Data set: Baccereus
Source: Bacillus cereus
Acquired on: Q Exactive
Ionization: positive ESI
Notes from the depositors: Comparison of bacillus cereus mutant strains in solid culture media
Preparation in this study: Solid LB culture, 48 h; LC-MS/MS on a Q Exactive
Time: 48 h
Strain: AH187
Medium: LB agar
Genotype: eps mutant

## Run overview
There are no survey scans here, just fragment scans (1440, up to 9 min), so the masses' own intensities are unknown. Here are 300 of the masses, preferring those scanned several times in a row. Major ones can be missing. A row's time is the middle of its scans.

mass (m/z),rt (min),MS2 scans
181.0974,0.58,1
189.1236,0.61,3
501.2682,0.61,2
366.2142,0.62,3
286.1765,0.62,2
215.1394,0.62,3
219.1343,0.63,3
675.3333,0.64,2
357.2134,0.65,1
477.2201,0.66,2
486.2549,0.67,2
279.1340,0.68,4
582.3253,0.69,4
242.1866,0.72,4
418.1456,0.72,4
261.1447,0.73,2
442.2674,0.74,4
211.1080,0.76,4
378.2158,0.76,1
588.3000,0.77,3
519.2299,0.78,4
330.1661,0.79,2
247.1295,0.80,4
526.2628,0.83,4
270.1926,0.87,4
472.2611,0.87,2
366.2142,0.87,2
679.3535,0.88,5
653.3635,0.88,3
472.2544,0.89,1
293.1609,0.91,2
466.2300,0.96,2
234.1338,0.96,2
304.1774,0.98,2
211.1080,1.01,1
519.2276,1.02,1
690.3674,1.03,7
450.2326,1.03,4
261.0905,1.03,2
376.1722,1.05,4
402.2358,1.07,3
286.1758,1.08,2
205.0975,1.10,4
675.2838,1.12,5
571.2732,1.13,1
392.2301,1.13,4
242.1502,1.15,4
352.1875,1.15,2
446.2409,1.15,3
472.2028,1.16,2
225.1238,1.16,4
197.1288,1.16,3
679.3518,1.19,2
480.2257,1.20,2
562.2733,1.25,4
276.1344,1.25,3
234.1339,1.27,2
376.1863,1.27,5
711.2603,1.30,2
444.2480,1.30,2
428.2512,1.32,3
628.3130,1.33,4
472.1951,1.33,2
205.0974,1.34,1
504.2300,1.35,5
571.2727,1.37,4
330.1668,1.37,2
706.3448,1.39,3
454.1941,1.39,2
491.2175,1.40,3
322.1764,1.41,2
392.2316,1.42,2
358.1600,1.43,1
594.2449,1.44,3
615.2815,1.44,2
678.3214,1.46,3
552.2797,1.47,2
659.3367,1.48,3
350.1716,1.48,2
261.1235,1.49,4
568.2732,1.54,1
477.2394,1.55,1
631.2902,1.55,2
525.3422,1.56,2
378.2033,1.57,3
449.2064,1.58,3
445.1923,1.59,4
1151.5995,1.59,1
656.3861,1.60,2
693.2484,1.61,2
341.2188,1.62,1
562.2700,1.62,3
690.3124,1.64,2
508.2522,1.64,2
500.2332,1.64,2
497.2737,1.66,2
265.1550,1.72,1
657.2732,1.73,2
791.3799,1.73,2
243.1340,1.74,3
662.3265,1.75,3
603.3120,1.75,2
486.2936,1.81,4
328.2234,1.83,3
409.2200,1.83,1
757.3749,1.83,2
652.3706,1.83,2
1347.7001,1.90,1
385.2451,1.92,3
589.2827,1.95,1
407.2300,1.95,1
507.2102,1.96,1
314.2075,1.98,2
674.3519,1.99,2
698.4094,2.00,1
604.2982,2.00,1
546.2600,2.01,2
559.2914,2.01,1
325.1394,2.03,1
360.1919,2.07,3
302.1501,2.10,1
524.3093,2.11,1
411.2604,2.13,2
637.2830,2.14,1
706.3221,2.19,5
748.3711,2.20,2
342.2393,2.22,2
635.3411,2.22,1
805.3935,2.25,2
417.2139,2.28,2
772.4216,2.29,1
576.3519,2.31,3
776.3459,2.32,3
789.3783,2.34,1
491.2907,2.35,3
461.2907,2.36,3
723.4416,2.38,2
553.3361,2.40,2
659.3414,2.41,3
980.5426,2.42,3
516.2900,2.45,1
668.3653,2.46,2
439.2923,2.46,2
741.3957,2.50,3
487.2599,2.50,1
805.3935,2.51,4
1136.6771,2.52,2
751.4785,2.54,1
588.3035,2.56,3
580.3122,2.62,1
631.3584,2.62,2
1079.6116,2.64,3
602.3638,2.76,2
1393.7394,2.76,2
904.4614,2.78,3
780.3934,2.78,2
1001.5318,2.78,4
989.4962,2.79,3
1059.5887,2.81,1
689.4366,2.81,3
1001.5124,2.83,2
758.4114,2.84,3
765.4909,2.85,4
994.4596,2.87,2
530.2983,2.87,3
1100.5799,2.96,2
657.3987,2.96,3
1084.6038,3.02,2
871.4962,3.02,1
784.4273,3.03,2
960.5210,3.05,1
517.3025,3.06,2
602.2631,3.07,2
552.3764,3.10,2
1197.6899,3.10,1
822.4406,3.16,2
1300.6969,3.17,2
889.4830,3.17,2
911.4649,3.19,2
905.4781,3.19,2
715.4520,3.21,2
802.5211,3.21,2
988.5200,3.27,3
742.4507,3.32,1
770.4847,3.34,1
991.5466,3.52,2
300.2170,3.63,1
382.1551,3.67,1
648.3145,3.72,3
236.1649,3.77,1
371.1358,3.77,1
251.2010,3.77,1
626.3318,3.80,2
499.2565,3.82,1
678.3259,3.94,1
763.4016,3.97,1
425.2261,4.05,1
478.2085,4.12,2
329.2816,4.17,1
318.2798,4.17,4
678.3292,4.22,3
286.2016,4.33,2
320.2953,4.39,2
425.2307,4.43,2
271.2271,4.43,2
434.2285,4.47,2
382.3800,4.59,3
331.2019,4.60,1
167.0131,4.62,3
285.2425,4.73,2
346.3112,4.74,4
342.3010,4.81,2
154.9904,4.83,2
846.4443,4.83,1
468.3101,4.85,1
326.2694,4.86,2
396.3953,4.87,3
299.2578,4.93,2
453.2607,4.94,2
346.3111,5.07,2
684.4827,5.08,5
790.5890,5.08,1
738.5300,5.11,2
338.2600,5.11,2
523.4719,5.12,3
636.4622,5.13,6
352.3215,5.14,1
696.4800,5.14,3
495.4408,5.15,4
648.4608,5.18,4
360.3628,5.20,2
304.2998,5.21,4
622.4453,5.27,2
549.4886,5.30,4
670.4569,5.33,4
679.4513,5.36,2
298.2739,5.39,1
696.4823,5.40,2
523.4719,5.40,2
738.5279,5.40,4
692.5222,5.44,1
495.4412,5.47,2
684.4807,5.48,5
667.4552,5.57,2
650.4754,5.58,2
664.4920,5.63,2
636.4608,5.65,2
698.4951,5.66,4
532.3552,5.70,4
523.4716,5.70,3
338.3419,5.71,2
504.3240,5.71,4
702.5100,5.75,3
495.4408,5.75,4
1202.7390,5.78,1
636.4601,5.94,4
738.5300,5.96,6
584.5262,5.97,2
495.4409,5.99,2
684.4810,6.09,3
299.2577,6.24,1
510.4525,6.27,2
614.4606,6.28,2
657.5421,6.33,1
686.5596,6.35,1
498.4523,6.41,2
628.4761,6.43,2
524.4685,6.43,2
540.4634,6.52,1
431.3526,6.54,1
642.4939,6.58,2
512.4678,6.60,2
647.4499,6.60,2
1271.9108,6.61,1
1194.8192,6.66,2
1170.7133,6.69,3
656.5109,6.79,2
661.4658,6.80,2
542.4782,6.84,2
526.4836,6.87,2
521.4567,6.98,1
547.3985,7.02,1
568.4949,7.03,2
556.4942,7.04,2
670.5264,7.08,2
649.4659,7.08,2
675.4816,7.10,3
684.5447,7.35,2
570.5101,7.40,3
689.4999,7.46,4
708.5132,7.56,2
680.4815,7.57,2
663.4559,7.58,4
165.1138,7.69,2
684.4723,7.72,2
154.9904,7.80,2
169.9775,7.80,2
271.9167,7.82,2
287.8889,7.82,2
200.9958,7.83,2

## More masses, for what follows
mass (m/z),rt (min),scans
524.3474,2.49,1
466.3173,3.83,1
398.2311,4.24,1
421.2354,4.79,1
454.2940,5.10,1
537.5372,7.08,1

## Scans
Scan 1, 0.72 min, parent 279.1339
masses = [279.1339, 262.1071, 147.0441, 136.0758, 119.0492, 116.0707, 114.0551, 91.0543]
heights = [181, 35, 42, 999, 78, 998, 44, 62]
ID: Neutral formula C14H18N2O4 ([M+H]+); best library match tyrosyl-proline, SMILES NC(Cc1ccc(O)cc1)C(=O)N1CCCC1C(=O)O. Class: Carboxylic acids and derivatives.
Annotated peaks: 91.0543 = C7H7+ benzyl/tropylium | 114.0551 = C5H8NO2+ | 116.0707 = C5H10NO2+ | 119.0492 = C8H7O+ | 136.0758 = C8H10NO+ tyrosine immonium | 147.0441 = C9H7O2+ | 262.1071 = C14H16NO4+ | 279.1339 = C14H19N2O4+ precursor

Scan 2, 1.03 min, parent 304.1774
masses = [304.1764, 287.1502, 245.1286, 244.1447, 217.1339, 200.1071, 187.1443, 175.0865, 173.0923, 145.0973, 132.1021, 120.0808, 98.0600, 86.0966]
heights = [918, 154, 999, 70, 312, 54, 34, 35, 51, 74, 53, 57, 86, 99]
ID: [M+H]+ of C15H21N5O2; probably N=C(N)NCCCC1NC(=O)C(Cc2ccccc2)NC1=O or a near isomer. Confidence 0.74. Likely class: Carboxylic acids and derivatives.
Annotated peaks: 86.0966 = C5H12N+ | 98.0600 = C5H8NO+ | 120.0808 = C8H10N+ | 132.1021 = C6H14NO2+ | 145.0973 = C6H13N2O2+ | 200.1071 = C13H14NO+ | 217.1339 = C13H17N2O+ | 244.1447 = C14H18N3O+ | 245.1286 = C14H17N2O2+ | 287.1502 = C15H19N4O2+ | 304.1764 = C15H22N5O2+ precursor

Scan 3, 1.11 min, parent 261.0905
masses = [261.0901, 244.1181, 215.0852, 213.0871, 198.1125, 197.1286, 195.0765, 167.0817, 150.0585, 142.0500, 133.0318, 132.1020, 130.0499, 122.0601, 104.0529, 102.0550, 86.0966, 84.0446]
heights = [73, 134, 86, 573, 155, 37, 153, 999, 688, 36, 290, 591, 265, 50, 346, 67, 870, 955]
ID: [M+H]+ of PyroGlu-Met (C10H16N2O4S); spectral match. CSCCC(NC(=O)C1CCC(=O)N1)C(=O)O. (Carboxylic acids and derivatives).
Annotated peaks: 84.0446 = C4H6NO+ | 86.0966 = C5H12N+ | 102.0550 = C4H8NO2+ | 104.0529 = C4H10NS+ | 122.0601 = C7H8NO+ | 130.0499 = C5H8NO3+ | 132.1020 = C6H14NO2+ | 133.0318 = C5H9O2S+ | 150.0585 = C5H12NO2S+ | 167.0817 = C8H11N2O2+ | 195.0765 = C9H11N2O3+ | 198.1125 = C10H16NO3+ | 213.0871 = C9H13N2O4+ | 215.0852 = C9H15N2O2S+ | 261.0901 = C10H17N2O4S+ precursor

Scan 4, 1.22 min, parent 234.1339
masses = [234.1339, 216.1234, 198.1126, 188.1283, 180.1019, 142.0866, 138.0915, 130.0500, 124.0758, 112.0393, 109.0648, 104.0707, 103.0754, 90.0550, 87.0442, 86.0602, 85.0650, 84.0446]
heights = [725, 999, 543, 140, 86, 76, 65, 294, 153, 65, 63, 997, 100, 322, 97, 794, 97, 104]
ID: Level 3: C10H19NO5 | [M+H]+ | Hopantenic acid or isomer | C(CCC(=O)O)NC(=O)C(O)C(C)(C)CO. Belongs to Organic acids and derivatives > Carboxylic acids and derivatives.
Annotated peaks: 84.0446 = C4H6NO+ | 85.0650 = C5H9O+ | 86.0602 = C4H8NO+ | 87.0442 = C4H7O2+ | 103.0754 = C5H11O2+ | 104.0707 = C4H10NO2+ | 112.0393 = C5H6NO2+ | 130.0500 = C5H8NO3+ | 180.1019 = C10H14NO2+ | 198.1126 = C10H16NO3+ | 216.1234 = C10H18NO4+ | 234.1339 = C10H20NO5+ precursor

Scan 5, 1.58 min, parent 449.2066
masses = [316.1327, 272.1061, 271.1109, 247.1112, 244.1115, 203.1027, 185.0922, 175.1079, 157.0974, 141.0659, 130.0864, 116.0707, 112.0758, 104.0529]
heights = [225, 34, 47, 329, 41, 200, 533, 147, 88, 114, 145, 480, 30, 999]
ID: [M+H]+ of C18H32N4O7S; a weak lead is CSCCC(NC(=O)C(NC(=O)C(N)C(C)O)C(C)O)C(=O)N1CCCC1C(=O)O or something close to it. Confidence 0.55. Likely class: Carboxylic acids and derivatives.
Annotated peaks: 104.0529 = C4H10NS+ | 116.0707 = C5H10NO2+ | 130.0864 = C6H12NO2+ | 141.0659 = C6H9N2O2+ | 157.0974 = C7H13N2O2+ | 175.1079 = C7H15N2O3+ | 185.0922 = C8H13N2O3+ | 203.1027 = C8H15N2O4+ | 247.1112 = C10H19N2O3S+ | 271.1109 = C12H19N2O3S+ | 316.1327 = C13H22N3O4S+

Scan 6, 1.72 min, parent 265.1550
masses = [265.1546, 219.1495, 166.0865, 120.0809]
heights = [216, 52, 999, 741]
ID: [M+H]+ of C14H20N2O3; a weak lead is 2-(5-aminopentanoylamino)-3-phenylpropanoic acid, NCCCCC(=O)NC(Cc1ccccc1)C(=O)O or something close to it. Confidence 0.51. Likely class: Carboxylic acids and derivatives.
Annotated peaks: 120.0809 = C8H10N+ | 166.0865 = C9H12NO2+ | 219.1495 = C13H19N2O+ | 265.1546 = C14H21N2O3+ precursor
Ranked candidates for C14H20N2O3 [M+H]+: 24% 2-(5-aminopentanoylamino)-3-phenylpropanoic acid, NCCCCC(=O)NC(Cc1ccccc1)C(=O)O | 11% 2-(4-aminopentanoylamino)-3-phenylpropanoic acid, CC(N)CCC(=O)NC(Cc1ccccc1)C(=O)O | 4% 2-[(4-amino-2-methylbutanoyl)amino]-3-phenylpropanoic acid, CC(CCN)C(=O)NC(Cc1ccccc1)C(=O)O | 61% other

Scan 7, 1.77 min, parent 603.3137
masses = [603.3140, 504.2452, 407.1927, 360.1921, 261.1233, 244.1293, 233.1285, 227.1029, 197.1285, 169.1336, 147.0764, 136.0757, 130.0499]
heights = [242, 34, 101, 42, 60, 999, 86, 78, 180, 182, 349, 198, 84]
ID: [M+H]+ of C29H42N6O8; probably CC(C)C(N)C(=O)N1CCCC1C(=O)NC(Cc1ccc(O)cc1)C(=O)N1CCCC1C(=O)NC(CCC(N)=O)C(=O)O or a near isomer. Confidence 0.78. Likely class: Polypeptides.
Annotated peaks: 130.0499 = C5H8NO3+ | 136.0757 = C8H10NO+ | 147.0764 = C5H11N2O3+ | 169.1336 = C9H17N2O+ | 197.1285 = C10H17N2O2+ | 227.1029 = C10H15N2O4+ | 233.1285 = C13H17N2O2+ | 244.1293 = C10H18N3O4+ | 261.1233 = C14H17N2O3+ | 360.1921 = C19H26N3O4+ | 407.1927 = C19H27N4O6+ | 603.3140 = C29H43N6O8+ precursor

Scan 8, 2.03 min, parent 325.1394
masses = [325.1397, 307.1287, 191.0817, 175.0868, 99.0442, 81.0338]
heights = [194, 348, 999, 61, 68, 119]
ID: [M+H]+ of C15H20N2O6, probably Quinoxalinedione + 2Methyl +, Cc1cc2[nH]c(=O)c(=O)n(CC(O)C(O)C(O)CO)c2cc1C. Confidence 0.84. Likely class: Diazanaphthalenes.
Annotated peaks: 81.0338 = C5H5O+ | 99.0442 = C5H7O2+ | 175.0868 = C10H11N2O+ | 191.0817 = C10H11N2O2+ | 307.1287 = C15H19N2O5+ | 325.1397 = C15H21N2O6+ precursor
Ranked candidates for C15H20N2O6 [M+H]+: 84% Quinoxalinedione + 2Methyl +, Cc1cc2[nH]c(=O)c(=O)n(CC(O)C(O)C(O)CO)c2cc1C | 16% other

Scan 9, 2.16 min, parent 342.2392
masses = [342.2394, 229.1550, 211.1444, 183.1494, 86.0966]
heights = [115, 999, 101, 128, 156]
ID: Putatively diprotin A (C17H31N3O4, [M+H]+): CC(CC)C(NC(=O)C1CCCN1C(=O)C(N)C(C)CC)C(=O)O Regioisomers cannot be ruled out by MS2. Belongs to Organic acids and derivatives > Carboxylic acids and derivatives.
Annotated peaks: 86.0966 = C5H12N+ | 183.1494 = C10H19N2O+ | 211.1444 = C11H19N2O2+ | 229.1550 = C11H21N2O3+ | 342.2394 = C17H32N3O4+ precursor

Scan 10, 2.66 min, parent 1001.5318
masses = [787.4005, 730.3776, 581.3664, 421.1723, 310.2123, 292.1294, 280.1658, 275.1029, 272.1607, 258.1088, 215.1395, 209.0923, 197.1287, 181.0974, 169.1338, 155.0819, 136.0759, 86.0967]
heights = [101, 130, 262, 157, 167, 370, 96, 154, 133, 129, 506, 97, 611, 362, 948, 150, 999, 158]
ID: [M+H]+ of C47H72N10O14; probably CC(C)CC(NC(=O)C(NC(=O)C1CCCN1C(=O)C(CCC(=O)O)NC(=O)C(CCC(N)=O)NC(=O)C(N)Cc1ccc(O)cc1)C(C)C)C(=O)NCC(=O)N1CCCC1C(=O)NC(C(=O)O)C(C)C or a near isomer. Confidence 0.71. Likely class: Carboxylic acids and derivatives.
Annotated peaks: 86.0967 = C5H12N+ | 136.0759 = C8H10NO+ | 155.0819 = C7H11N2O2+ | 169.1338 = C9H17N2O+ | 181.0974 = C9H13N2O2+ | 197.1287 = C10H17N2O2+ | 209.0923 = C10H13N2O3+ | 215.1395 = C10H19N2O3+ | 258.1088 = C10H16N3O5+ | 272.1607 = C12H22N3O4+ | 275.1029 = C14H15N2O4+ | 280.1658 = C14H22N3O3+ | 292.1294 = C14H18N3O4+ | 310.2123 = C16H28N3O3+

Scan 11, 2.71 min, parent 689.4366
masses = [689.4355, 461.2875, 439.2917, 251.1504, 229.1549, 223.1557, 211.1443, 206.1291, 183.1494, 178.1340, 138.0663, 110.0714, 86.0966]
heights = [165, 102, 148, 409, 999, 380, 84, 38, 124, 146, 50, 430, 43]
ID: [M+H]+ of C34H56N8O7; a weak lead is CC(C)CC(NC(=O)C1CCCN1C(=O)C(CC(C)C)NC(=O)C1CCCN1C(=O)C(CC(C)C)NC(=O)C(N)Cc1cnc[nH]1)C(=O)O or something close to it. Confidence 0.51.
Annotated peaks: 86.0966 = C5H12N+ | 110.0714 = C5H8N3+ | 138.0663 = C6H8N3O+ | 178.1340 = C10H16N3+ | 183.1494 = C10H19N2O+ | 211.1443 = C11H19N2O2+ | 223.1557 = C11H19N4O+ | 229.1549 = C11H21N2O3+ | 251.1504 = C12H19N4O2+ | 461.2875 = C23H37N6O4+ | 689.4355 = C34H57N8O7+ precursor
Ranked candidates for C34H56N8O7 [M+H]+: 31% CC(C)CC(NC(=O)C1CCCN1C(=O)C(CC(C)C)NC(=O)C1CCCN1C(=O)C(CC(C)C)NC(=O)C(N)Cc1cnc[nH]1)C(=O)O | 4% CC(C)CC(N)C(=O)NC(Cc1cnc[nH]1)C(=O)NC(CC(C)C)C(=O)N1CCCC1C(=O)NC(CC(C)C)C(=O)N1CCCC1C(=O)O | 65% other

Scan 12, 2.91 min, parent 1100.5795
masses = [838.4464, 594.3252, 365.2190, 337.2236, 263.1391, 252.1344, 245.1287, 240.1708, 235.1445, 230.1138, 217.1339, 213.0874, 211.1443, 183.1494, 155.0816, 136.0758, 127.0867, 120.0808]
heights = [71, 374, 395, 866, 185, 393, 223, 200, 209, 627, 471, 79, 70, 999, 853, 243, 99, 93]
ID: [M+H]+ of C55H77N11O13; a weak lead is CCC(C)C(NC(=O)C1CCCN1C(=O)CNC(=O)C1CCCN1C(=O)C(Cc1ccccc1)NC(=O)C1CCCN1C(=O)C(Cc1ccc(O)cc1)NC(=O)C(N)C(C)C)C(=O)N1CCCC1C(=O)NC(CC(N)=O)C(=O)O or something close to it. Confidence 0.51. Likely class: Carboxylic acids and derivatives.
Annotated peaks: 120.0808 = C8H10N+ | 127.0867 = C6H11N2O+ | 136.0758 = C8H10NO+ | 155.0816 = C7H11N2O2+ | 183.1494 = C10H19N2O+ | 211.1443 = C11H19N2O2+ | 213.0874 = C9H13N2O4+ | 217.1339 = C13H17N2O+ | 230.1138 = C9H16N3O4+ | 235.1445 = C13H19N2O2+ | 240.1708 = C12H22N3O2+ | 245.1287 = C14H17N2O2+ | 252.1344 = C12H18N3O3+ | 263.1391 = C14H19N2O3+
Ranked candidates for C55H77N11O13 [M+H]+: 20% CCC(C)C(NC(=O)C1CCCN1C(=O)CNC(=O)C1CCCN1C(=O)C(Cc1ccccc1)NC(=O)C1CCCN1C(=O)C(Cc1ccc(O)cc1)NC(=O)C(N)C(C)C)C(=O)N1CCCC1C(=O)NC(CC(N)=O)C(=O)O | 80% other

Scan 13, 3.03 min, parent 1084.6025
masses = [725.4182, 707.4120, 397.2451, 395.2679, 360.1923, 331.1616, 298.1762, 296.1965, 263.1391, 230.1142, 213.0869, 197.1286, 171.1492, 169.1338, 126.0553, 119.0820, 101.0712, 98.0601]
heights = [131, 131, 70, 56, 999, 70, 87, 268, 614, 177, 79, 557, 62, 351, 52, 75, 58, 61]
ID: [M+H]+ of C52H81N11O14; a weak lead is CC(C)C(NC(=O)C(NC(=O)C1CCCN1C(=O)C(NC(=O)C(CCC(N)=O)NC(=O)C(N)C(C)O)C(C)O)C(C)C)C(=O)NC(C(=O)N1CCCC1C(=O)N1CCCC1C(=O)NC(Cc1ccccc1)C(=O)O)C(C)C or something close to it. Confidence 0.51. Likely class: Carboxylic acids and derivatives.
Annotated peaks: 98.0601 = C5H8NO+ | 101.0712 = C4H9N2O+ | 119.0820 = C4H11N2O2+ | 126.0553 = C6H8NO2+ | 169.1338 = C9H17N2O+ | 171.1492 = C9H19N2O+ | 197.1286 = C10H17N2O2+ | 213.0869 = C9H13N2O4+ | 263.1391 = C14H19N2O3+ | 296.1965 = C15H26N3O3+ | 298.1762 = C14H24N3O4+ | 395.2679 = C21H31N8+
Ranked candidates for C52H81N11O14 [M+H]+: 35% CC(C)C(NC(=O)C(NC(=O)C1CCCN1C(=O)C(NC(=O)C(CCC(N)=O)NC(=O)C(N)C(C)O)C(C)O)C(C)C)C(=O)NC(C(=O)N1CCCC1C(=O)N1CCCC1C(=O)NC(Cc1ccccc1)C(=O)O)C(C)C | 65% other

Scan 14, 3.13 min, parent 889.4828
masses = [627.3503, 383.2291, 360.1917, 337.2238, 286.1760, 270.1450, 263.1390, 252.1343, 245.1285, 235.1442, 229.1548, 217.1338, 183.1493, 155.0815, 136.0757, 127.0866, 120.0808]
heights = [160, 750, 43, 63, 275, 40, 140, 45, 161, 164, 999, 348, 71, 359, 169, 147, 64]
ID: [M+H]+ of C46H64N8O10; a weak lead is CCC(C)C(NC(=O)C1CCCN1C(=O)CNC(=O)C1CCCN1C(=O)C(Cc1ccccc1)NC(=O)C1CCCN1C(=O)C(Cc1ccc(O)cc1)NC(=O)C(N)C(C)C)C(=O)O or something close to it. Confidence 0.51. Likely class: Carboxylic acids and derivatives.
Annotated peaks: 120.0808 = C8H10N+ | 127.0866 = C6H11N2O+ | 136.0757 = C8H10NO+ | 155.0815 = C7H11N2O2+ | 183.1493 = C10H19N2O+ | 217.1338 = C13H17N2O+ | 229.1548 = C11H21N2O3+ | 235.1442 = C13H19N2O2+ | 245.1285 = C14H17N2O2+ | 252.1343 = C12H18N3O3+ | 263.1390 = C14H19N2O3+ | 286.1760 = C13H24N3O4+ | 337.2238 = C17H29N4O3+ | 360.1917 = C19H26N3O4+ | 627.3503 = C32H47N6O7+
Ranked candidates for C46H64N8O10 [M+H]+: 37% CCC(C)C(NC(=O)C1CCCN1C(=O)CNC(=O)C1CCCN1C(=O)C(Cc1ccccc1)NC(=O)C1CCCN1C(=O)C(Cc1ccc(O)cc1)NC(=O)C(N)C(C)C)C(=O)O | 3% CCC(C)C(NC(=O)C1CCCN1C(=O)CNC(=O)C1CCCN1C(=O)C(Cc1ccccc1)NC(=O)C1CCCN1C(=O)C(NC(=O)C(N)Cc1ccc(O)cc1)C(C)C)C(=O)O (in silico) | 60% other

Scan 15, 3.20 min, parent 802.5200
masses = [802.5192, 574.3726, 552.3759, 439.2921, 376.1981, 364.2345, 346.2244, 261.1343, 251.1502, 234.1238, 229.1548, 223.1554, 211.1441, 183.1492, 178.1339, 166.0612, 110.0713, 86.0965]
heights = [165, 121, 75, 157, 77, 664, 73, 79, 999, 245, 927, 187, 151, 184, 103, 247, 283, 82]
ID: [M+H]+ of C40H67N9O8; a weak lead is CC(C)CC(N)C(=O)NC(Cc1cnc[nH]1)C(=O)NC(CC(C)C)C(=O)N1CCCC1C(=O)NC(CC(C)C)C(=O)N1CCCC1C(=O)NC(CC(C)C)C(=O)O or something close to it. Confidence 0.58. Likely class: Polypeptides.
Annotated peaks: 86.0965 = C5H12N+ | 110.0713 = C5H8N3+ | 166.0612 = C7H8N3O2+ | 178.1339 = C10H16N3+ | 183.1492 = C10H19N2O+ | 211.1441 = C11H19N2O2+ | 223.1554 = C11H19N4O+ | 229.1548 = C11H21N2O3+ | 234.1238 = C12H16N3O2+ | 251.1502 = C12H19N4O2+ | 346.2244 = C18H28N5O2+ | 802.5192 = C40H68N9O8+ precursor

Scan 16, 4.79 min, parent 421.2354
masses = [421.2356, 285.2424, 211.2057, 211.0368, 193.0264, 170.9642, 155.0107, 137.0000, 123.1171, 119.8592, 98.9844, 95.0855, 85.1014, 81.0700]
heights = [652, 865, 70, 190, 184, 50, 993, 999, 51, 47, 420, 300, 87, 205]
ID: Probably LPG 14:0, C20H41O9P, as [M+H-2H2O]+. Confidence 0.75.
Annotated peaks: 81.0700 = C6H9+ | 85.1014 = C6H13+ | 95.0855 = C7H11+ | 98.9844 = H4O4P+ | 123.1171 = C9H15+ | 137.0000 = C3H6O4P+ | 155.0107 = C3H8O5P+ | 193.0264 = C6H10O5P+ | 211.0368 = C6H12O6P+ | 211.2057 = C14H27O+ | 285.2424 = C17H33O3+ | 421.2356 = C20H38O7P+ precursor

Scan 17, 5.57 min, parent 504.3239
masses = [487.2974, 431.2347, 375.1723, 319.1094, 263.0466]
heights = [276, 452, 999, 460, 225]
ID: [M+NH4]+ of C29H43O4P; best candidate, uncertain: CC(C)(C)c1cc2c(c(C(C)(C)C)c1)OP(=O)(O)Oc1c(cc(C(C)(C)C)cc1C(C)(C)C)C2. Confidence 0.63.
Annotated peaks: 263.0466 = C13H12O4P+ | 319.1094 = C17H20O4P+ | 375.1723 = C21H28O4P+ | 431.2347 = C25H36O4P+ | 487.2974 = C29H44O4P+
Ranked candidates for C29H43O4P [M+NH4]+: 63% CC(C)(C)c1cc2c(c(C(C)(C)C)c1)OP(=O)(O)Oc1c(cc(C(C)(C)C)cc1C(C)(C)C)C2 | 37% other

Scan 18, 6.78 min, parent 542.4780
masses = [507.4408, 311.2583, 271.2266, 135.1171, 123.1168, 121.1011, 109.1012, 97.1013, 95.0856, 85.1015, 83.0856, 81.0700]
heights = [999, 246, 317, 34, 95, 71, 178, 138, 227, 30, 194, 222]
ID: Fragments are those of a diacylglycerol. Mass fits DG 13:0_16:1, C32H60O5, as [M+NH4]+.
Annotated peaks: 81.0700 = C6H9+ | 83.0856 = C6H11+ | 95.0856 = C7H11+ | 97.1013 = C7H13+ | 109.1012 = C8H13+ | 121.1011 = C9H13+ | 123.1168 = C9H15+ | 271.2266 = C16H31O3+ | 311.2583 = C19H35O3+ | 507.4408 = C32H59O4+

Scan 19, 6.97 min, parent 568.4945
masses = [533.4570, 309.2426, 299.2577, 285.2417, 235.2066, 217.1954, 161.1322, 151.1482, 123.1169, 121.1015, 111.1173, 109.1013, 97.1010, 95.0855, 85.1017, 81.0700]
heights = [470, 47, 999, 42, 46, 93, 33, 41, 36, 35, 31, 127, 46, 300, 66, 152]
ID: Lipid: DG 15:0_16:2 (C34H62O5, [M+NH4]+).
Annotated peaks: 81.0700 = C6H9+ | 85.1017 = C6H13+ | 95.0855 = C7H11+ | 97.1010 = C7H13+ | 109.1013 = C8H13+ | 151.1482 = C11H19+ | 217.1954 = C16H25+ | 235.2066 = C16H27O+ | 285.2417 = C17H33O3+ | 299.2577 = C18H35O3+ | 309.2426 = C19H33O3+ | 533.4570 = C34H61O4+

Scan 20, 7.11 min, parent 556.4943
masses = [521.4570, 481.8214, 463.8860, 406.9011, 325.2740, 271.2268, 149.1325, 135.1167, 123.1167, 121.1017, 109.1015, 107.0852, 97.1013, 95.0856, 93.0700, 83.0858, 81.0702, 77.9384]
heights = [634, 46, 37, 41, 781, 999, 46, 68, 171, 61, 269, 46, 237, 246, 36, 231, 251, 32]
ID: Level 3: DG 13:0_17:1 | C33H62O5 | [M+NH4]+.
Annotated peaks: 81.0702 = C6H9+ | 83.0858 = C6H11+ | 95.0856 = C7H11+ | 97.1013 = C7H13+ | 107.0852 = C8H11+ | 109.1015 = C8H13+ | 121.1017 = C9H13+ | 123.1167 = C9H15+ | 135.1167 = C10H15+ | 149.1325 = C11H17+ | 271.2268 = C16H31O3+ | 325.2740 = C20H37O3+ | 521.4570 = C33H61O4+

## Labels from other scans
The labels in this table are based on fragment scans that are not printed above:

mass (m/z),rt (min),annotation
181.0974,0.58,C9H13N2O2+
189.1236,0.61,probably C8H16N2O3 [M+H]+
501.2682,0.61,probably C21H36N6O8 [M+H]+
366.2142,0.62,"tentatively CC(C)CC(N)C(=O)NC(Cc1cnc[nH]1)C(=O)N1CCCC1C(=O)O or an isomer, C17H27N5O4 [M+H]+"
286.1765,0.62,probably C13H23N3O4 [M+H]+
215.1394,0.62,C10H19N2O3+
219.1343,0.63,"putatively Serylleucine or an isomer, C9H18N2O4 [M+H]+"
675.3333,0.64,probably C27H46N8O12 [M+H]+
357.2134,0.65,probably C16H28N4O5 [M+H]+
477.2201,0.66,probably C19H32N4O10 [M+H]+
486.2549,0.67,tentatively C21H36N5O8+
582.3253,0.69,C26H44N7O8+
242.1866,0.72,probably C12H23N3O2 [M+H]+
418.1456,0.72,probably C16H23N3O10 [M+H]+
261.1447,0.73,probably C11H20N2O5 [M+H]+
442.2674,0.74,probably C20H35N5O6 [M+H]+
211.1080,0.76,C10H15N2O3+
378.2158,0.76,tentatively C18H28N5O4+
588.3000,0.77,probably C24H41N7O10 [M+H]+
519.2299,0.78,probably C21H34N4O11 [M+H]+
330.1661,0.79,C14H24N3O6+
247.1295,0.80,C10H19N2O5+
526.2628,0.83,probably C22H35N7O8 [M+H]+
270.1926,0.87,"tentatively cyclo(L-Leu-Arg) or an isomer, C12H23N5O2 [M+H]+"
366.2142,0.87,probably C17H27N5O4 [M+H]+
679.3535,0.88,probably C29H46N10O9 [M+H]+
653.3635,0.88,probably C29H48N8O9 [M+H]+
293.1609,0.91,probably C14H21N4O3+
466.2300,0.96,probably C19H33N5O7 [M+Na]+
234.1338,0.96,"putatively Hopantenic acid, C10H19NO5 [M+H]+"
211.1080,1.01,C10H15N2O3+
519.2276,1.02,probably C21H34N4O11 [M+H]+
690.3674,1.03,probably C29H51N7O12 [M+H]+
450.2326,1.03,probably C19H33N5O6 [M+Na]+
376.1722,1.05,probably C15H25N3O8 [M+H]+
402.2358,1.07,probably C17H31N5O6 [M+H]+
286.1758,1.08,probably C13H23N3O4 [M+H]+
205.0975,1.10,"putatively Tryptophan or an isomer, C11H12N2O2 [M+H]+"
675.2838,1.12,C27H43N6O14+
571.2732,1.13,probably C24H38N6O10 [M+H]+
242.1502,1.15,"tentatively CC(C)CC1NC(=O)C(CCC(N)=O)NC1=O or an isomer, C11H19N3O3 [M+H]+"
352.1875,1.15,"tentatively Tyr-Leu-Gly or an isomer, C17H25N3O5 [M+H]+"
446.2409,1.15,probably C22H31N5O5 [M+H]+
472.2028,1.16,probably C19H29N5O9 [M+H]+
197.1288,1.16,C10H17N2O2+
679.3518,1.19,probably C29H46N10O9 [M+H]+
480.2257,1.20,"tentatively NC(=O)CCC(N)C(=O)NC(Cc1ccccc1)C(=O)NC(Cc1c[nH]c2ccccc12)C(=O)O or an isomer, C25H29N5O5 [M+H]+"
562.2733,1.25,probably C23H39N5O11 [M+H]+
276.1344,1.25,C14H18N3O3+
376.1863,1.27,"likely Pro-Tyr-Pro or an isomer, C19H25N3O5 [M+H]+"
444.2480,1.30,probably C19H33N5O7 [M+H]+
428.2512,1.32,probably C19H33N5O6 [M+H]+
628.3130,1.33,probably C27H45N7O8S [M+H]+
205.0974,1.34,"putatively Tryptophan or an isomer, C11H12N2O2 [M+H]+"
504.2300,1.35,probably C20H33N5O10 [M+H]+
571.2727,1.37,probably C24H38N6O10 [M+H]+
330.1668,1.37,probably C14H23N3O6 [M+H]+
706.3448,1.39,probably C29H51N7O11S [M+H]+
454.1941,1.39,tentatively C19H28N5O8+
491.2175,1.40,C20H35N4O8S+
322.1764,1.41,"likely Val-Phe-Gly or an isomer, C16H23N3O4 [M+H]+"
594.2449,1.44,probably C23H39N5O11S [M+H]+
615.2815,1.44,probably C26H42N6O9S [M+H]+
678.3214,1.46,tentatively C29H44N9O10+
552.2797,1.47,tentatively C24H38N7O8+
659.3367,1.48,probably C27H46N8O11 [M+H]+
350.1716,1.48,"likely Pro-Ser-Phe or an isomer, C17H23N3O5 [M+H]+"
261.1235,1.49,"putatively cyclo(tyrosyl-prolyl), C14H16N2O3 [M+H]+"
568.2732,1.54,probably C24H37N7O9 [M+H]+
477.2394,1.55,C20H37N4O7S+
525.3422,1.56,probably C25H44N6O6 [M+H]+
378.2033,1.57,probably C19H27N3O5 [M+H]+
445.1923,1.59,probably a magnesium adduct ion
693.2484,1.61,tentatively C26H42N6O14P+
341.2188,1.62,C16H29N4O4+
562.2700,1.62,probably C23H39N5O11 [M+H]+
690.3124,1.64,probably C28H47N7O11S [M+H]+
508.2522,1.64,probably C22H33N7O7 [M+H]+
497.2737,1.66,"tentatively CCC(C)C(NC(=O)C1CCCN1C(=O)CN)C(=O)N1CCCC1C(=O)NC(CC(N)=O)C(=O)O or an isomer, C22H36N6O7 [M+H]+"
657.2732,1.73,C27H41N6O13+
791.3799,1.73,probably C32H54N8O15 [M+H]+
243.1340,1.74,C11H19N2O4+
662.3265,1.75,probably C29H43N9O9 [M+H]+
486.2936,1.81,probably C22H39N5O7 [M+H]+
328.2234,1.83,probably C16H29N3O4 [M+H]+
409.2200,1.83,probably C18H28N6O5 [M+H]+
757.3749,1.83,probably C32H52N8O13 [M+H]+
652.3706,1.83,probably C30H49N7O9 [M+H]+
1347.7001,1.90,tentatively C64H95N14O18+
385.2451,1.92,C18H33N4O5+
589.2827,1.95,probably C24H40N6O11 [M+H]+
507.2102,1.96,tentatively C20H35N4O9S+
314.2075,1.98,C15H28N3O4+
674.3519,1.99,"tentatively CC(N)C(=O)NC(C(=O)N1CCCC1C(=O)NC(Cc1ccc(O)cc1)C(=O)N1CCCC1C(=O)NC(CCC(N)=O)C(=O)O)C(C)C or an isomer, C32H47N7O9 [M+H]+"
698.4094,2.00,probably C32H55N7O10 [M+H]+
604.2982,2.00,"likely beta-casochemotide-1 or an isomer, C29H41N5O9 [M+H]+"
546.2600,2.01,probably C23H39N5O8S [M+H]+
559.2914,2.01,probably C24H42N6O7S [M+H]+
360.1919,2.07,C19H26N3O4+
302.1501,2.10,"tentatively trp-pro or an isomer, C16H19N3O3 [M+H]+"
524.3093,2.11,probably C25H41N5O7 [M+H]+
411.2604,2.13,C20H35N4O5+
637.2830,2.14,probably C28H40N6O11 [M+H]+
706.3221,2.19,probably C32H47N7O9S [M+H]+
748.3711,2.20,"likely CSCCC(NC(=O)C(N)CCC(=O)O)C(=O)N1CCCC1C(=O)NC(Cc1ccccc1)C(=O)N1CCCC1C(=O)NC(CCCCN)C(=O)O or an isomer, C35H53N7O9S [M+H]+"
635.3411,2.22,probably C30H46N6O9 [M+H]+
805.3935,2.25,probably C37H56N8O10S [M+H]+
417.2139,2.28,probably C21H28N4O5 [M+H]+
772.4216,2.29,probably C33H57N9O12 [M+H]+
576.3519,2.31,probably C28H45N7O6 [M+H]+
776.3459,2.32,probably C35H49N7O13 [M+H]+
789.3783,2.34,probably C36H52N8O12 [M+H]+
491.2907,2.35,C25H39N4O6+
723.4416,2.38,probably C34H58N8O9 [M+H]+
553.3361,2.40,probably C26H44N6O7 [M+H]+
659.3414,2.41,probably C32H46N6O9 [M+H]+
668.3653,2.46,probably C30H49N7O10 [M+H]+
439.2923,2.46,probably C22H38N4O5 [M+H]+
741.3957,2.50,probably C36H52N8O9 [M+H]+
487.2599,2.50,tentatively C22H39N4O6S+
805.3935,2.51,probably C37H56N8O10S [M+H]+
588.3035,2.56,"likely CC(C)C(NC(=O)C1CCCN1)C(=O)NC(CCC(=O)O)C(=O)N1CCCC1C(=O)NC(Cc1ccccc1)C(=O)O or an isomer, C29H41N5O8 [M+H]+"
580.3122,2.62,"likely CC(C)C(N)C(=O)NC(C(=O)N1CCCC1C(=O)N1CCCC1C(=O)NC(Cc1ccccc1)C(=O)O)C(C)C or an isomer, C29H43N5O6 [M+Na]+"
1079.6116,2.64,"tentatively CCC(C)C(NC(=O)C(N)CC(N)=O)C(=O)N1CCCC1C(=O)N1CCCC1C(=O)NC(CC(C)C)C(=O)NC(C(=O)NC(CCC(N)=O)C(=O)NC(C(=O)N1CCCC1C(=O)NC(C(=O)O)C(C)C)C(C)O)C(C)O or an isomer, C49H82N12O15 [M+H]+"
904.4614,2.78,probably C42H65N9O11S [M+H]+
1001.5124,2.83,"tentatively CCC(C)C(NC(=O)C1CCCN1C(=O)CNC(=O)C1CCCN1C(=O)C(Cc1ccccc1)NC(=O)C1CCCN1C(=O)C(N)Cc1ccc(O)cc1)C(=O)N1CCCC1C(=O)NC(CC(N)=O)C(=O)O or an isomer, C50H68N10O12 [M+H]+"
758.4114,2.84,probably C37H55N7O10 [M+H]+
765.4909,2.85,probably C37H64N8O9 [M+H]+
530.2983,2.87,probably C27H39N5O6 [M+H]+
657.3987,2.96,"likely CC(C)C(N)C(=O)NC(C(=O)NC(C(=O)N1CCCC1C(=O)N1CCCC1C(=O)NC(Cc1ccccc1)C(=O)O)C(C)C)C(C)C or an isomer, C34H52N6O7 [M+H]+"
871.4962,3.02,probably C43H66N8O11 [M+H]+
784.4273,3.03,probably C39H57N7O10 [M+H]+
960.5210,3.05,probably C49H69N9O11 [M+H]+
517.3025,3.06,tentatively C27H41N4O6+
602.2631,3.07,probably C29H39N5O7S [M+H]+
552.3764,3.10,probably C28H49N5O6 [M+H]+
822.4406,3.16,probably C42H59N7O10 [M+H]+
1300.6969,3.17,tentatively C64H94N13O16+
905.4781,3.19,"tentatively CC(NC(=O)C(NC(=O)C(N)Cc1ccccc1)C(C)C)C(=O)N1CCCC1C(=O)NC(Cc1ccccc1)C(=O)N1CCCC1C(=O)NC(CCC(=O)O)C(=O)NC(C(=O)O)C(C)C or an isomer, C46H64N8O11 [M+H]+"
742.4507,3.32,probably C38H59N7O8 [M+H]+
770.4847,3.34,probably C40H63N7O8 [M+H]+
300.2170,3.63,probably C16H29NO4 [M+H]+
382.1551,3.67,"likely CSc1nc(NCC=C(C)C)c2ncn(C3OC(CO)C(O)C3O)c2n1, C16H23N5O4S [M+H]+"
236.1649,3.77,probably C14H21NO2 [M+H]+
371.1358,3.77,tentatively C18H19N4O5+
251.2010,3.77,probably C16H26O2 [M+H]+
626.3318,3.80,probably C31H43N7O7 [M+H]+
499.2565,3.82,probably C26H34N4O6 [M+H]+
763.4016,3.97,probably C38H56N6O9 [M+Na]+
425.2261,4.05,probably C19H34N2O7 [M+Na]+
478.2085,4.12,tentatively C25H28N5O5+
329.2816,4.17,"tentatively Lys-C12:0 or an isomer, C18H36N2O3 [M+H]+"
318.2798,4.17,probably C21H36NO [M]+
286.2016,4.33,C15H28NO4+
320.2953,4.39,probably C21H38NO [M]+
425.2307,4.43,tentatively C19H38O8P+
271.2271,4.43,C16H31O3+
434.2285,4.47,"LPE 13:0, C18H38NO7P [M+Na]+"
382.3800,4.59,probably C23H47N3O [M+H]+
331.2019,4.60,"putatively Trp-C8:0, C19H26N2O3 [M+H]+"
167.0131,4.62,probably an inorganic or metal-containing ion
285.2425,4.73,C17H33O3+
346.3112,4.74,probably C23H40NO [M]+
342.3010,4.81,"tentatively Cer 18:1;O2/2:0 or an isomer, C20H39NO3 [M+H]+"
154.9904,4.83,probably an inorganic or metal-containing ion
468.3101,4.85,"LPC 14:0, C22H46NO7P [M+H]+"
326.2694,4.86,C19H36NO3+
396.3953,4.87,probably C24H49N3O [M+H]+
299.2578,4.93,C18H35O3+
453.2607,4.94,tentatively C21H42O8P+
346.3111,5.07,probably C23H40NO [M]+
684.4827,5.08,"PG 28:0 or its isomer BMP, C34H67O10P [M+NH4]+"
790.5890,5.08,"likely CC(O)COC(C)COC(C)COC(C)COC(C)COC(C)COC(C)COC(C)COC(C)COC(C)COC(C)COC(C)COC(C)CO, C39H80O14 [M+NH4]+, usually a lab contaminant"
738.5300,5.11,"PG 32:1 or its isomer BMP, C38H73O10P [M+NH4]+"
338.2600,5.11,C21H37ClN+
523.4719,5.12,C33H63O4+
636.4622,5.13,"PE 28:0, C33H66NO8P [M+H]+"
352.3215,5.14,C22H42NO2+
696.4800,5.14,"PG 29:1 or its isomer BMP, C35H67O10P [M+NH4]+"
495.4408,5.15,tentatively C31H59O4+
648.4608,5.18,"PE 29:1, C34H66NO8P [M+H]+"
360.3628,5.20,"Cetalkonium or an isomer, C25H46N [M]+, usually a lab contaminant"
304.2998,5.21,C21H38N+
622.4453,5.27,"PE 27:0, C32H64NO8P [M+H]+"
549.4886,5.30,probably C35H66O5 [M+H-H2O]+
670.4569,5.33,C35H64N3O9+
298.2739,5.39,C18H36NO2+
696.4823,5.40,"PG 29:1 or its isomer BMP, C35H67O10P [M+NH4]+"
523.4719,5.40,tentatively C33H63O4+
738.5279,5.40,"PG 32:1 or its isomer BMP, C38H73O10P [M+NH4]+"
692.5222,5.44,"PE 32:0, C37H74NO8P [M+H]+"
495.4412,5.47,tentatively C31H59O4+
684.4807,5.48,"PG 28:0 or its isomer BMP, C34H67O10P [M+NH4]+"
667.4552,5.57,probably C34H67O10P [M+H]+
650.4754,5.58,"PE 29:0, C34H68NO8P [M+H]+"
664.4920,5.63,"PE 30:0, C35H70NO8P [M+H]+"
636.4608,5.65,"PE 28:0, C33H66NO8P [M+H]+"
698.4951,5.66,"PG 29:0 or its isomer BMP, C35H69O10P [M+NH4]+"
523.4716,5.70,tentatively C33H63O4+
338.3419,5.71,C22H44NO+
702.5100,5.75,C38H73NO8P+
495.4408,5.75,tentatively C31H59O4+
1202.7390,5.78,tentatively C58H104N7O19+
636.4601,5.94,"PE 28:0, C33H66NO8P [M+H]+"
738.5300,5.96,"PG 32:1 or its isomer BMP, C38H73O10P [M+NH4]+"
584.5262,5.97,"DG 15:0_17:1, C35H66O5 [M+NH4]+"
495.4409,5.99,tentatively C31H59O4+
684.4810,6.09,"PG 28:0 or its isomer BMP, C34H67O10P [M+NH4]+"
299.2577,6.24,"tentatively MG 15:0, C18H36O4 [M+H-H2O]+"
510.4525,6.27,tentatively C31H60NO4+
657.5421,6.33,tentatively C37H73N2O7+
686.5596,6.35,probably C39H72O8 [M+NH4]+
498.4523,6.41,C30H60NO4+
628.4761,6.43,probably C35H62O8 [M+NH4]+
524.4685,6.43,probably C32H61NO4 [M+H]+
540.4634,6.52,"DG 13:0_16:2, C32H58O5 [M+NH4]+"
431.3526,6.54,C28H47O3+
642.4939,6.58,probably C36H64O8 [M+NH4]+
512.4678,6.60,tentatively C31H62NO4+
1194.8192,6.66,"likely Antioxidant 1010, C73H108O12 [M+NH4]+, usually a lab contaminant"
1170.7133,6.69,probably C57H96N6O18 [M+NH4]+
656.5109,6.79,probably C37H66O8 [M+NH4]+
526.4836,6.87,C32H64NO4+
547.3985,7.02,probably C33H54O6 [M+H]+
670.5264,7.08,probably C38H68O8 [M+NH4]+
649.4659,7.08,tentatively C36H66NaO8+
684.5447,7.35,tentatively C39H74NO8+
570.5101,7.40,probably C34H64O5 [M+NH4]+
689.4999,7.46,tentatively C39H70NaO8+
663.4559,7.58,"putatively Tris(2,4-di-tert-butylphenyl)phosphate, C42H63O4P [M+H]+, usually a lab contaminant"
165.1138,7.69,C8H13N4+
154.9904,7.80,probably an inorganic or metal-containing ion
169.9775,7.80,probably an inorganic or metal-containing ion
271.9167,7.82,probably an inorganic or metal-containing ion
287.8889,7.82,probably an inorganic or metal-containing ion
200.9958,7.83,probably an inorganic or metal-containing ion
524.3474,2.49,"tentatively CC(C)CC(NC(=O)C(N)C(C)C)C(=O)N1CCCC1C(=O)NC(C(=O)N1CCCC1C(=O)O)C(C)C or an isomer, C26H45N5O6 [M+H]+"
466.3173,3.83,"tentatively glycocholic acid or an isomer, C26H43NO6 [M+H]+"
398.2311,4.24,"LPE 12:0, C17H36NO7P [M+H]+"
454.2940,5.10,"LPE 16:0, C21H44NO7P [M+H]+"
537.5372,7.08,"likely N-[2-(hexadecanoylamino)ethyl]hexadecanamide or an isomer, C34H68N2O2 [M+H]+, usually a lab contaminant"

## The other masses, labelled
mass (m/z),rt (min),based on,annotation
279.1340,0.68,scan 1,"putatively tyrosyl-proline, C14H18N2O4 [M+H]+"
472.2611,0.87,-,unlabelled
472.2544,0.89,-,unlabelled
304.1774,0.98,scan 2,"likely N=C(N)NCCCC1NC(=O)C(Cc2ccccc2)NC1=O or an isomer, C15H21N5O2 [M+H]+"
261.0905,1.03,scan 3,"putatively PyroGlu-Met, C10H16N2O4S [M+H]+"
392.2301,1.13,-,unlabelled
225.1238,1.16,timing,probably [M+H-NH3]+ of the molecule that gives 242.1502 (tentatively CC(C)CC1NC(=O)C(CCC(N)=O)NC1=O or an isomer)
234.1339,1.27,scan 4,"tentatively Hopantenic acid or an isomer, C10H19NO5 [M+H]+"
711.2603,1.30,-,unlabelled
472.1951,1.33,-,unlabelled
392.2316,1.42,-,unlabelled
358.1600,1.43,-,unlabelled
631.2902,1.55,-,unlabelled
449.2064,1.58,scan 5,"tentatively CSCCC(NC(=O)C(NC(=O)C(N)C(C)O)C(C)O)C(=O)N1CCCC1C(=O)O or an isomer, C18H32N4O7S [M+H]+"
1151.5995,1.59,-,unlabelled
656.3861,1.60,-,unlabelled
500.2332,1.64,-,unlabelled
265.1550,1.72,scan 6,"tentatively 2-(5-aminopentanoylamino)-3-phenylpropanoic acid or an isomer, C14H20N2O3 [M+H]+"
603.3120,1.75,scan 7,"likely CC(C)C(N)C(=O)N1CCCC1C(=O)NC(Cc1ccc(O)cc1)C(=O)N1CCCC1C(=O)NC(CCC(N)=O)C(=O)O or an isomer, C29H42N6O8 [M+H]+"
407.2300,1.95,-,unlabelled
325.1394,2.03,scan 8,"likely Quinoxalinedione + 2Methyl +, C15H20N2O6 [M+H]+"
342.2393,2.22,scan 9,"putatively diprotin A or an isomer, C17H31N3O4 [M+H]+"
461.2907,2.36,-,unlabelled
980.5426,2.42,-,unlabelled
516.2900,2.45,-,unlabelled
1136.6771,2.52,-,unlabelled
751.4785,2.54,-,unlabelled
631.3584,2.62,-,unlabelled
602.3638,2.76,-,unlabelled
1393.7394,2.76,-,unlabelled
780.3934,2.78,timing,probably [M+Na]+ of the molecule that gives 758.4114 (C37H55N7O10)
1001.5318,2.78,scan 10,"likely CC(C)CC(NC(=O)C(NC(=O)C1CCCN1C(=O)C(CCC(=O)O)NC(=O)C(CCC(N)=O)NC(=O)C(N)Cc1ccc(O)cc1)C(C)C)C(=O)NCC(=O)N1CCCC1C(=O)NC(C(=O)O)C(C)C or an isomer, C47H72N10O14 [M+H]+"
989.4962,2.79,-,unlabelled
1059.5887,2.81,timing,probably [2M+H]+ of the molecule that gives 530.2983 (C27H39N5O6)
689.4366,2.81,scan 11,"tentatively CC(C)CC(NC(=O)C1CCCN1C(=O)C(CC(C)C)NC(=O)C1CCCN1C(=O)C(CC(C)C)NC(=O)C(N)Cc1cnc[nH]1)C(=O)O or an isomer, C34H56N8O7 [M+H]+"
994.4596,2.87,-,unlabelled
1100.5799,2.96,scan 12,"tentatively CCC(C)C(NC(=O)C1CCCN1C(=O)CNC(=O)C1CCCN1C(=O)C(Cc1ccccc1)NC(=O)C1CCCN1C(=O)C(Cc1ccc(O)cc1)NC(=O)C(N)C(C)C)C(=O)N1CCCC1C(=O)NC(CC(N)=O)C(=O)O or an isomer, C55H77N11O13 [M+H]+"
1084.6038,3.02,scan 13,"tentatively CC(C)C(NC(=O)C(NC(=O)C1CCCN1C(=O)C(NC(=O)C(CCC(N)=O)NC(=O)C(N)C(C)O)C(C)O)C(C)C)C(=O)NC(C(=O)N1CCCC1C(=O)N1CCCC1C(=O)NC(Cc1ccccc1)C(=O)O)C(C)C or an isomer, C52H81N11O14 [M+H]+"
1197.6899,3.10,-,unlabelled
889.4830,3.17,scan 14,"tentatively CCC(C)C(NC(=O)C1CCCN1C(=O)CNC(=O)C1CCCN1C(=O)C(Cc1ccccc1)NC(=O)C1CCCN1C(=O)C(Cc1ccc(O)cc1)NC(=O)C(N)C(C)C)C(=O)O or an isomer, C46H64N8O10 [M+H]+"
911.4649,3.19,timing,probably [M+Na]+ of the molecule that gives 889.4830 (C46H64N8O10)
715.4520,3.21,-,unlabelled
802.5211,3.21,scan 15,"tentatively CC(C)CC(N)C(=O)NC(Cc1cnc[nH]1)C(=O)NC(CC(C)C)C(=O)N1CCCC1C(=O)NC(CC(C)C)C(=O)N1CCCC1C(=O)NC(CC(C)C)C(=O)O or an isomer, C40H67N9O8 [M+H]+"
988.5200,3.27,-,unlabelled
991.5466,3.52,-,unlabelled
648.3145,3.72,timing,probably [M+Na]+ of the molecule that gives 626.3318 (C31H43N7O7)
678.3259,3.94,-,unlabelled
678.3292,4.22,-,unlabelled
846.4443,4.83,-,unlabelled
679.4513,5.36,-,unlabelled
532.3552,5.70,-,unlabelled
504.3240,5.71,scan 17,"tentatively CC(C)(C)c1cc2c(c(C(C)(C)C)c1)OP(=O)(O)Oc1c(cc(C(C)(C)C)cc1C(C)(C)C)C2, C29H43O4P [M+NH4]+, usually a lab contaminant"
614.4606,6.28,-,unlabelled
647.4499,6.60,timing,probably [M+Na]+ of the molecule that gives 642.4939 (C36H64O8)
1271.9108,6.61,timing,probably [2M+Na]+ of the molecule that gives 642.4939 (C36H64O8)
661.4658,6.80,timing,probably [M+Na]+ of the molecule that gives 656.5109 (C37H66O8)
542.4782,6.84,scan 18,"DG 13:0_16:1, C32H60O5 [M+NH4]+"
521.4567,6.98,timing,probably [M+H-H2O]+ of the molecule that gives 556.4942 (DG 13:0_17:1)
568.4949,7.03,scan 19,"DG 15:0_16:2, C34H62O5 [M+NH4]+"
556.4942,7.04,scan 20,"DG 13:0_17:1, C33H62O5 [M+NH4]+"
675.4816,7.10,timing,probably [M+Na]+ of the molecule that gives 670.5264 (C38H68O8)
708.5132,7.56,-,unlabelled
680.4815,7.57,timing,"probably [M+NH4]+ of the molecule that gives 663.4559 (putatively Tris(2,4-di-tert-butylphenyl)phosphate), usually a lab contaminant"
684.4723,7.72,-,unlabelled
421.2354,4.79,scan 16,"likely LPG 14:0, C20H41O9P [M+H-2H2O]+"

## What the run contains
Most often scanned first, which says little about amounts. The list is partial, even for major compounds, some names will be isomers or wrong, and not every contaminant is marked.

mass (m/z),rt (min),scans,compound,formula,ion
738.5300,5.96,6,PG 32:1 or its isomer BMP,C38H73O10P,[M+NH4]+
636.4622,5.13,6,PE 28:0,C33H66NO8P,[M+H]+
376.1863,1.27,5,likely Pro-Tyr-Pro or an isomer,C19H25N3O5,[M+H]+
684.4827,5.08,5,PG 28:0 or its isomer BMP,C34H67O10P,[M+NH4]+
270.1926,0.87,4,tentatively cyclo(L-Leu-Arg) or an isomer,C12H23N5O2,[M+H]+
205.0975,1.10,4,putatively Tryptophan or an isomer,C11H12N2O2,[M+H]+
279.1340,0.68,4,putatively tyrosyl-proline,C14H18N2O4,[M+H]+
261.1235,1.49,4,putatively cyclo(tyrosyl-prolyl),C14H16N2O3,[M+H]+
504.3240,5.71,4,"tentatively CC(C)(C)c1cc2c(c(C(C)(C)C)c1)OP(=O)(O)Oc1c(cc(C(C)(C)C)cc1C(C)(C)C)C2, usually a lab contaminant",C29H43O4P,[M+NH4]+
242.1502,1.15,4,tentatively CC(C)CC1NC(=O)C(CCC(N)=O)NC1=O or an isomer,C11H19N3O3,[M+H]+
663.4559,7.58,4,"putatively Tris(2,4-di-tert-butylphenyl)phosphate, usually a lab contaminant",C42H63O4P,[M+H]+
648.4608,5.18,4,PE 29:1,C34H66NO8P,[M+H]+
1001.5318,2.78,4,likely CC(C)CC(NC(=O)C(NC(=O)C1CCCN1C(=O)C(CCC(=O)O)NC(=O)C(CCC(N)=O)NC(=O)C(N)Cc1ccc(O)cc1)C(C)C)C(=O)NCC(=O)N1CCCC1C(=O)NC(C(=O)O)C(C)C or an isomer,C47H72N10O14,[M+H]+
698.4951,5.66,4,PG 29:0 or its isomer BMP,C35H69O10P,[M+NH4]+
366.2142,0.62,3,tentatively CC(C)CC(N)C(=O)NC(Cc1cnc[nH]1)C(=O)N1CCCC1C(=O)O or an isomer,C17H27N5O4,[M+H]+
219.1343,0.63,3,putatively Serylleucine or an isomer,C9H18N2O4,[M+H]+
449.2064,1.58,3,tentatively CSCCC(NC(=O)C(NC(=O)C(N)C(C)O)C(C)O)C(=O)N1CCCC1C(=O)O or an isomer,C18H32N4O7S,[M+H]+
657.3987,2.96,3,likely CC(C)C(N)C(=O)NC(C(=O)NC(C(=O)N1CCCC1C(=O)N1CCCC1C(=O)NC(Cc1ccccc1)C(=O)O)C(C)C)C(C)C or an isomer,C34H52N6O7,[M+H]+
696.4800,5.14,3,PG 29:1 or its isomer BMP,C35H67O10P,[M+NH4]+
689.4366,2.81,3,tentatively CC(C)CC(NC(=O)C1CCCN1C(=O)C(CC(C)C)NC(=O)C1CCCN1C(=O)C(CC(C)C)NC(=O)C(N)Cc1cnc[nH]1)C(=O)O or an isomer,C34H56N8O7,[M+H]+
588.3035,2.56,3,likely CC(C)C(NC(=O)C1CCCN1)C(=O)NC(CCC(=O)O)C(=O)N1CCCC1C(=O)NC(Cc1ccccc1)C(=O)O or an isomer,C29H41N5O8,[M+H]+
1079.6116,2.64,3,tentatively CCC(C)C(NC(=O)C(N)CC(N)=O)C(=O)N1CCCC1C(=O)N1CCCC1C(=O)NC(CC(C)C)C(=O)NC(C(=O)NC(CCC(N)=O)C(=O)NC(C(=O)N1CCCC1C(=O)NC(C(=O)O)C(C)C)C(C)O)C(C)O or an isomer,C49H82N12O15,[M+H]+
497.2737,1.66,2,tentatively CCC(C)C(NC(=O)C1CCCN1C(=O)CN)C(=O)N1CCCC1C(=O)NC(CC(N)=O)C(=O)O or an isomer,C22H36N6O7,[M+H]+
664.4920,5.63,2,PE 30:0,C35H70NO8P,[M+H]+
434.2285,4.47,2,LPE 13:0,C18H38NO7P,[M+Na]+
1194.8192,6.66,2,"likely Antioxidant 1010, usually a lab contaminant",C73H108O12,[M+NH4]+
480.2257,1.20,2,tentatively NC(=O)CCC(N)C(=O)NC(Cc1ccccc1)C(=O)NC(Cc1c[nH]c2ccccc12)C(=O)O or an isomer,C25H29N5O5,[M+H]+
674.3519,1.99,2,tentatively CC(N)C(=O)NC(C(=O)N1CCCC1C(=O)NC(Cc1ccc(O)cc1)C(=O)N1CCCC1C(=O)NC(CCC(N)=O)C(=O)O)C(C)C or an isomer,C32H47N7O9,[M+H]+
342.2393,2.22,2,putatively diprotin A or an isomer,C17H31N3O4,[M+H]+
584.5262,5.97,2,DG 15:0_17:1,C35H66O5,[M+NH4]+
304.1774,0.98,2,likely N=C(N)NCCCC1NC(=O)C(Cc2ccccc2)NC1=O or an isomer,C15H21N5O2,[M+H]+
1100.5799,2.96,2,tentatively CCC(C)C(NC(=O)C1CCCN1C(=O)CNC(=O)C1CCCN1C(=O)C(Cc1ccccc1)NC(=O)C1CCCN1C(=O)C(Cc1ccc(O)cc1)NC(=O)C(N)C(C)C)C(=O)N1CCCC1C(=O)NC(CC(N)=O)C(=O)O or an isomer,C55H77N11O13,[M+H]+
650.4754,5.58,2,PE 29:0,C34H68NO8P,[M+H]+
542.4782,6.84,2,DG 13:0_16:1,C32H60O5,[M+NH4]+
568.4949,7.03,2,DG 15:0_16:2,C34H62O5,[M+NH4]+
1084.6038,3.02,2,tentatively CC(C)C(NC(=O)C(NC(=O)C1CCCN1C(=O)C(NC(=O)C(CCC(N)=O)NC(=O)C(N)C(C)O)C(C)O)C(C)C)C(=O)NC(C(=O)N1CCCC1C(=O)N1CCCC1C(=O)NC(Cc1ccccc1)C(=O)O)C(C)C or an isomer,C52H81N11O14,[M+H]+
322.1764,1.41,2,likely Val-Phe-Gly or an isomer,C16H23N3O4,[M+H]+
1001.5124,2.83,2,tentatively CCC(C)C(NC(=O)C1CCCN1C(=O)CNC(=O)C1CCCN1C(=O)C(Cc1ccccc1)NC(=O)C1CCCN1C(=O)C(N)Cc1ccc(O)cc1)C(=O)N1CCCC1C(=O)NC(CC(N)=O)C(=O)O or an isomer,C50H68N10O12,[M+H]+
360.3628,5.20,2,"Cetalkonium or an isomer, usually a lab contaminant",C25H46N,[M]+
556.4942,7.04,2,DG 13:0_17:1,C33H62O5,[M+NH4]+
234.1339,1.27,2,tentatively Hopantenic acid or an isomer,C10H19NO5,[M+H]+
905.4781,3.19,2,tentatively CC(NC(=O)C(NC(=O)C(N)Cc1ccccc1)C(C)C)C(=O)N1CCCC1C(=O)NC(Cc1ccccc1)C(=O)N1CCCC1C(=O)NC(CCC(=O)O)C(=O)NC(C(=O)O)C(C)C or an isomer,C46H64N8O11,[M+H]+
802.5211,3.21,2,tentatively CC(C)CC(N)C(=O)NC(Cc1cnc[nH]1)C(=O)NC(CC(C)C)C(=O)N1CCCC1C(=O)NC(CC(C)C)C(=O)N1CCCC1C(=O)NC(CC(C)C)C(=O)O or an isomer,C40H67N9O8,[M+H]+
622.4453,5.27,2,PE 27:0,C32H64NO8P,[M+H]+
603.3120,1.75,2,likely CC(C)C(N)C(=O)N1CCCC1C(=O)NC(Cc1ccc(O)cc1)C(=O)N1CCCC1C(=O)NC(CCC(N)=O)C(=O)O or an isomer,C29H42N6O8,[M+H]+
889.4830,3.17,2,tentatively CCC(C)C(NC(=O)C1CCCN1C(=O)CNC(=O)C1CCCN1C(=O)C(Cc1ccccc1)NC(=O)C1CCCN1C(=O)C(Cc1ccc(O)cc1)NC(=O)C(N)C(C)C)C(=O)O or an isomer,C46H64N8O10,[M+H]+
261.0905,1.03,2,putatively PyroGlu-Met,C10H16N2O4S,[M+H]+
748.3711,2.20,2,likely CSCCC(NC(=O)C(N)CCC(=O)O)C(=O)N1CCCC1C(=O)NC(Cc1ccccc1)C(=O)N1CCCC1C(=O)NC(CCCCN)C(=O)O or an isomer,C35H53N7O9S,[M+H]+
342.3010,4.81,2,tentatively Cer 18:1;O2/2:0 or an isomer,C20H39NO3,[M+H]+
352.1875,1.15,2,tentatively Tyr-Leu-Gly or an isomer,C17H25N3O5,[M+H]+
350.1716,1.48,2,likely Pro-Ser-Phe or an isomer,C17H23N3O5,[M+H]+
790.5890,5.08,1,"likely CC(O)COC(C)COC(C)COC(C)COC(C)COC(C)COC(C)COC(C)COC(C)COC(C)COC(C)COC(C)COC(C)CO, usually a lab contaminant",C39H80O14,[M+NH4]+
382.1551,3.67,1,likely CSc1nc(NCC=C(C)C)c2ncn(C3OC(CO)C(O)C3O)c2n1,C16H23N5O4S,[M+H]+
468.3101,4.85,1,LPC 14:0,C22H46NO7P,[M+H]+
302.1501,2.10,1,tentatively trp-pro or an isomer,C16H19N3O3,[M+H]+
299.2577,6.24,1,tentatively MG 15:0,C18H36O4,[M+H-H2O]+
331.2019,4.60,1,putatively Trp-C8:0,C19H26N2O3,[M+H]+
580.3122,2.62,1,likely CC(C)C(N)C(=O)NC(C(=O)N1CCCC1C(=O)N1CCCC1C(=O)NC(Cc1ccccc1)C(=O)O)C(C)C or an isomer,C29H43N5O6,[M+Na]+
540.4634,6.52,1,DG 13:0_16:2,C32H58O5,[M+NH4]+
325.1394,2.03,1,likely Quinoxalinedione + 2Methyl +,C15H20N2O6,[M+H]+
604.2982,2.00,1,likely beta-casochemotide-1 or an isomer,C29H41N5O9,[M+H]+
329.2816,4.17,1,tentatively Lys-C12:0 or an isomer,C18H36N2O3,[M+H]+
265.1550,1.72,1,tentatively 2-(5-aminopentanoylamino)-3-phenylpropanoic acid or an isomer,C14H20N2O3,[M+H]+
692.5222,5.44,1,PE 32:0,C37H74NO8P,[M+H]+
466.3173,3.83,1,tentatively glycocholic acid or an isomer,C26H43NO6,[M+H]+
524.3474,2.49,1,tentatively CC(C)CC(NC(=O)C(N)C(C)C)C(=O)N1CCCC1C(=O)NC(C(=O)N1CCCC1C(=O)O)C(C)C or an isomer,C26H45N5O6,[M+H]+
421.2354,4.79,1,likely LPG 14:0,C20H41O9P,[M+H-2H2O]+
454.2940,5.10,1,LPE 16:0,C21H44NO7P,[M+H]+
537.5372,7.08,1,"likely N-[2-(hexadecanoylamino)ethyl]hexadecanamide or an isomer, usually a lab contaminant",C34H68N2O2,[M+H]+
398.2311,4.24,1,LPE 12:0,C17H36NO7P,[M+H]+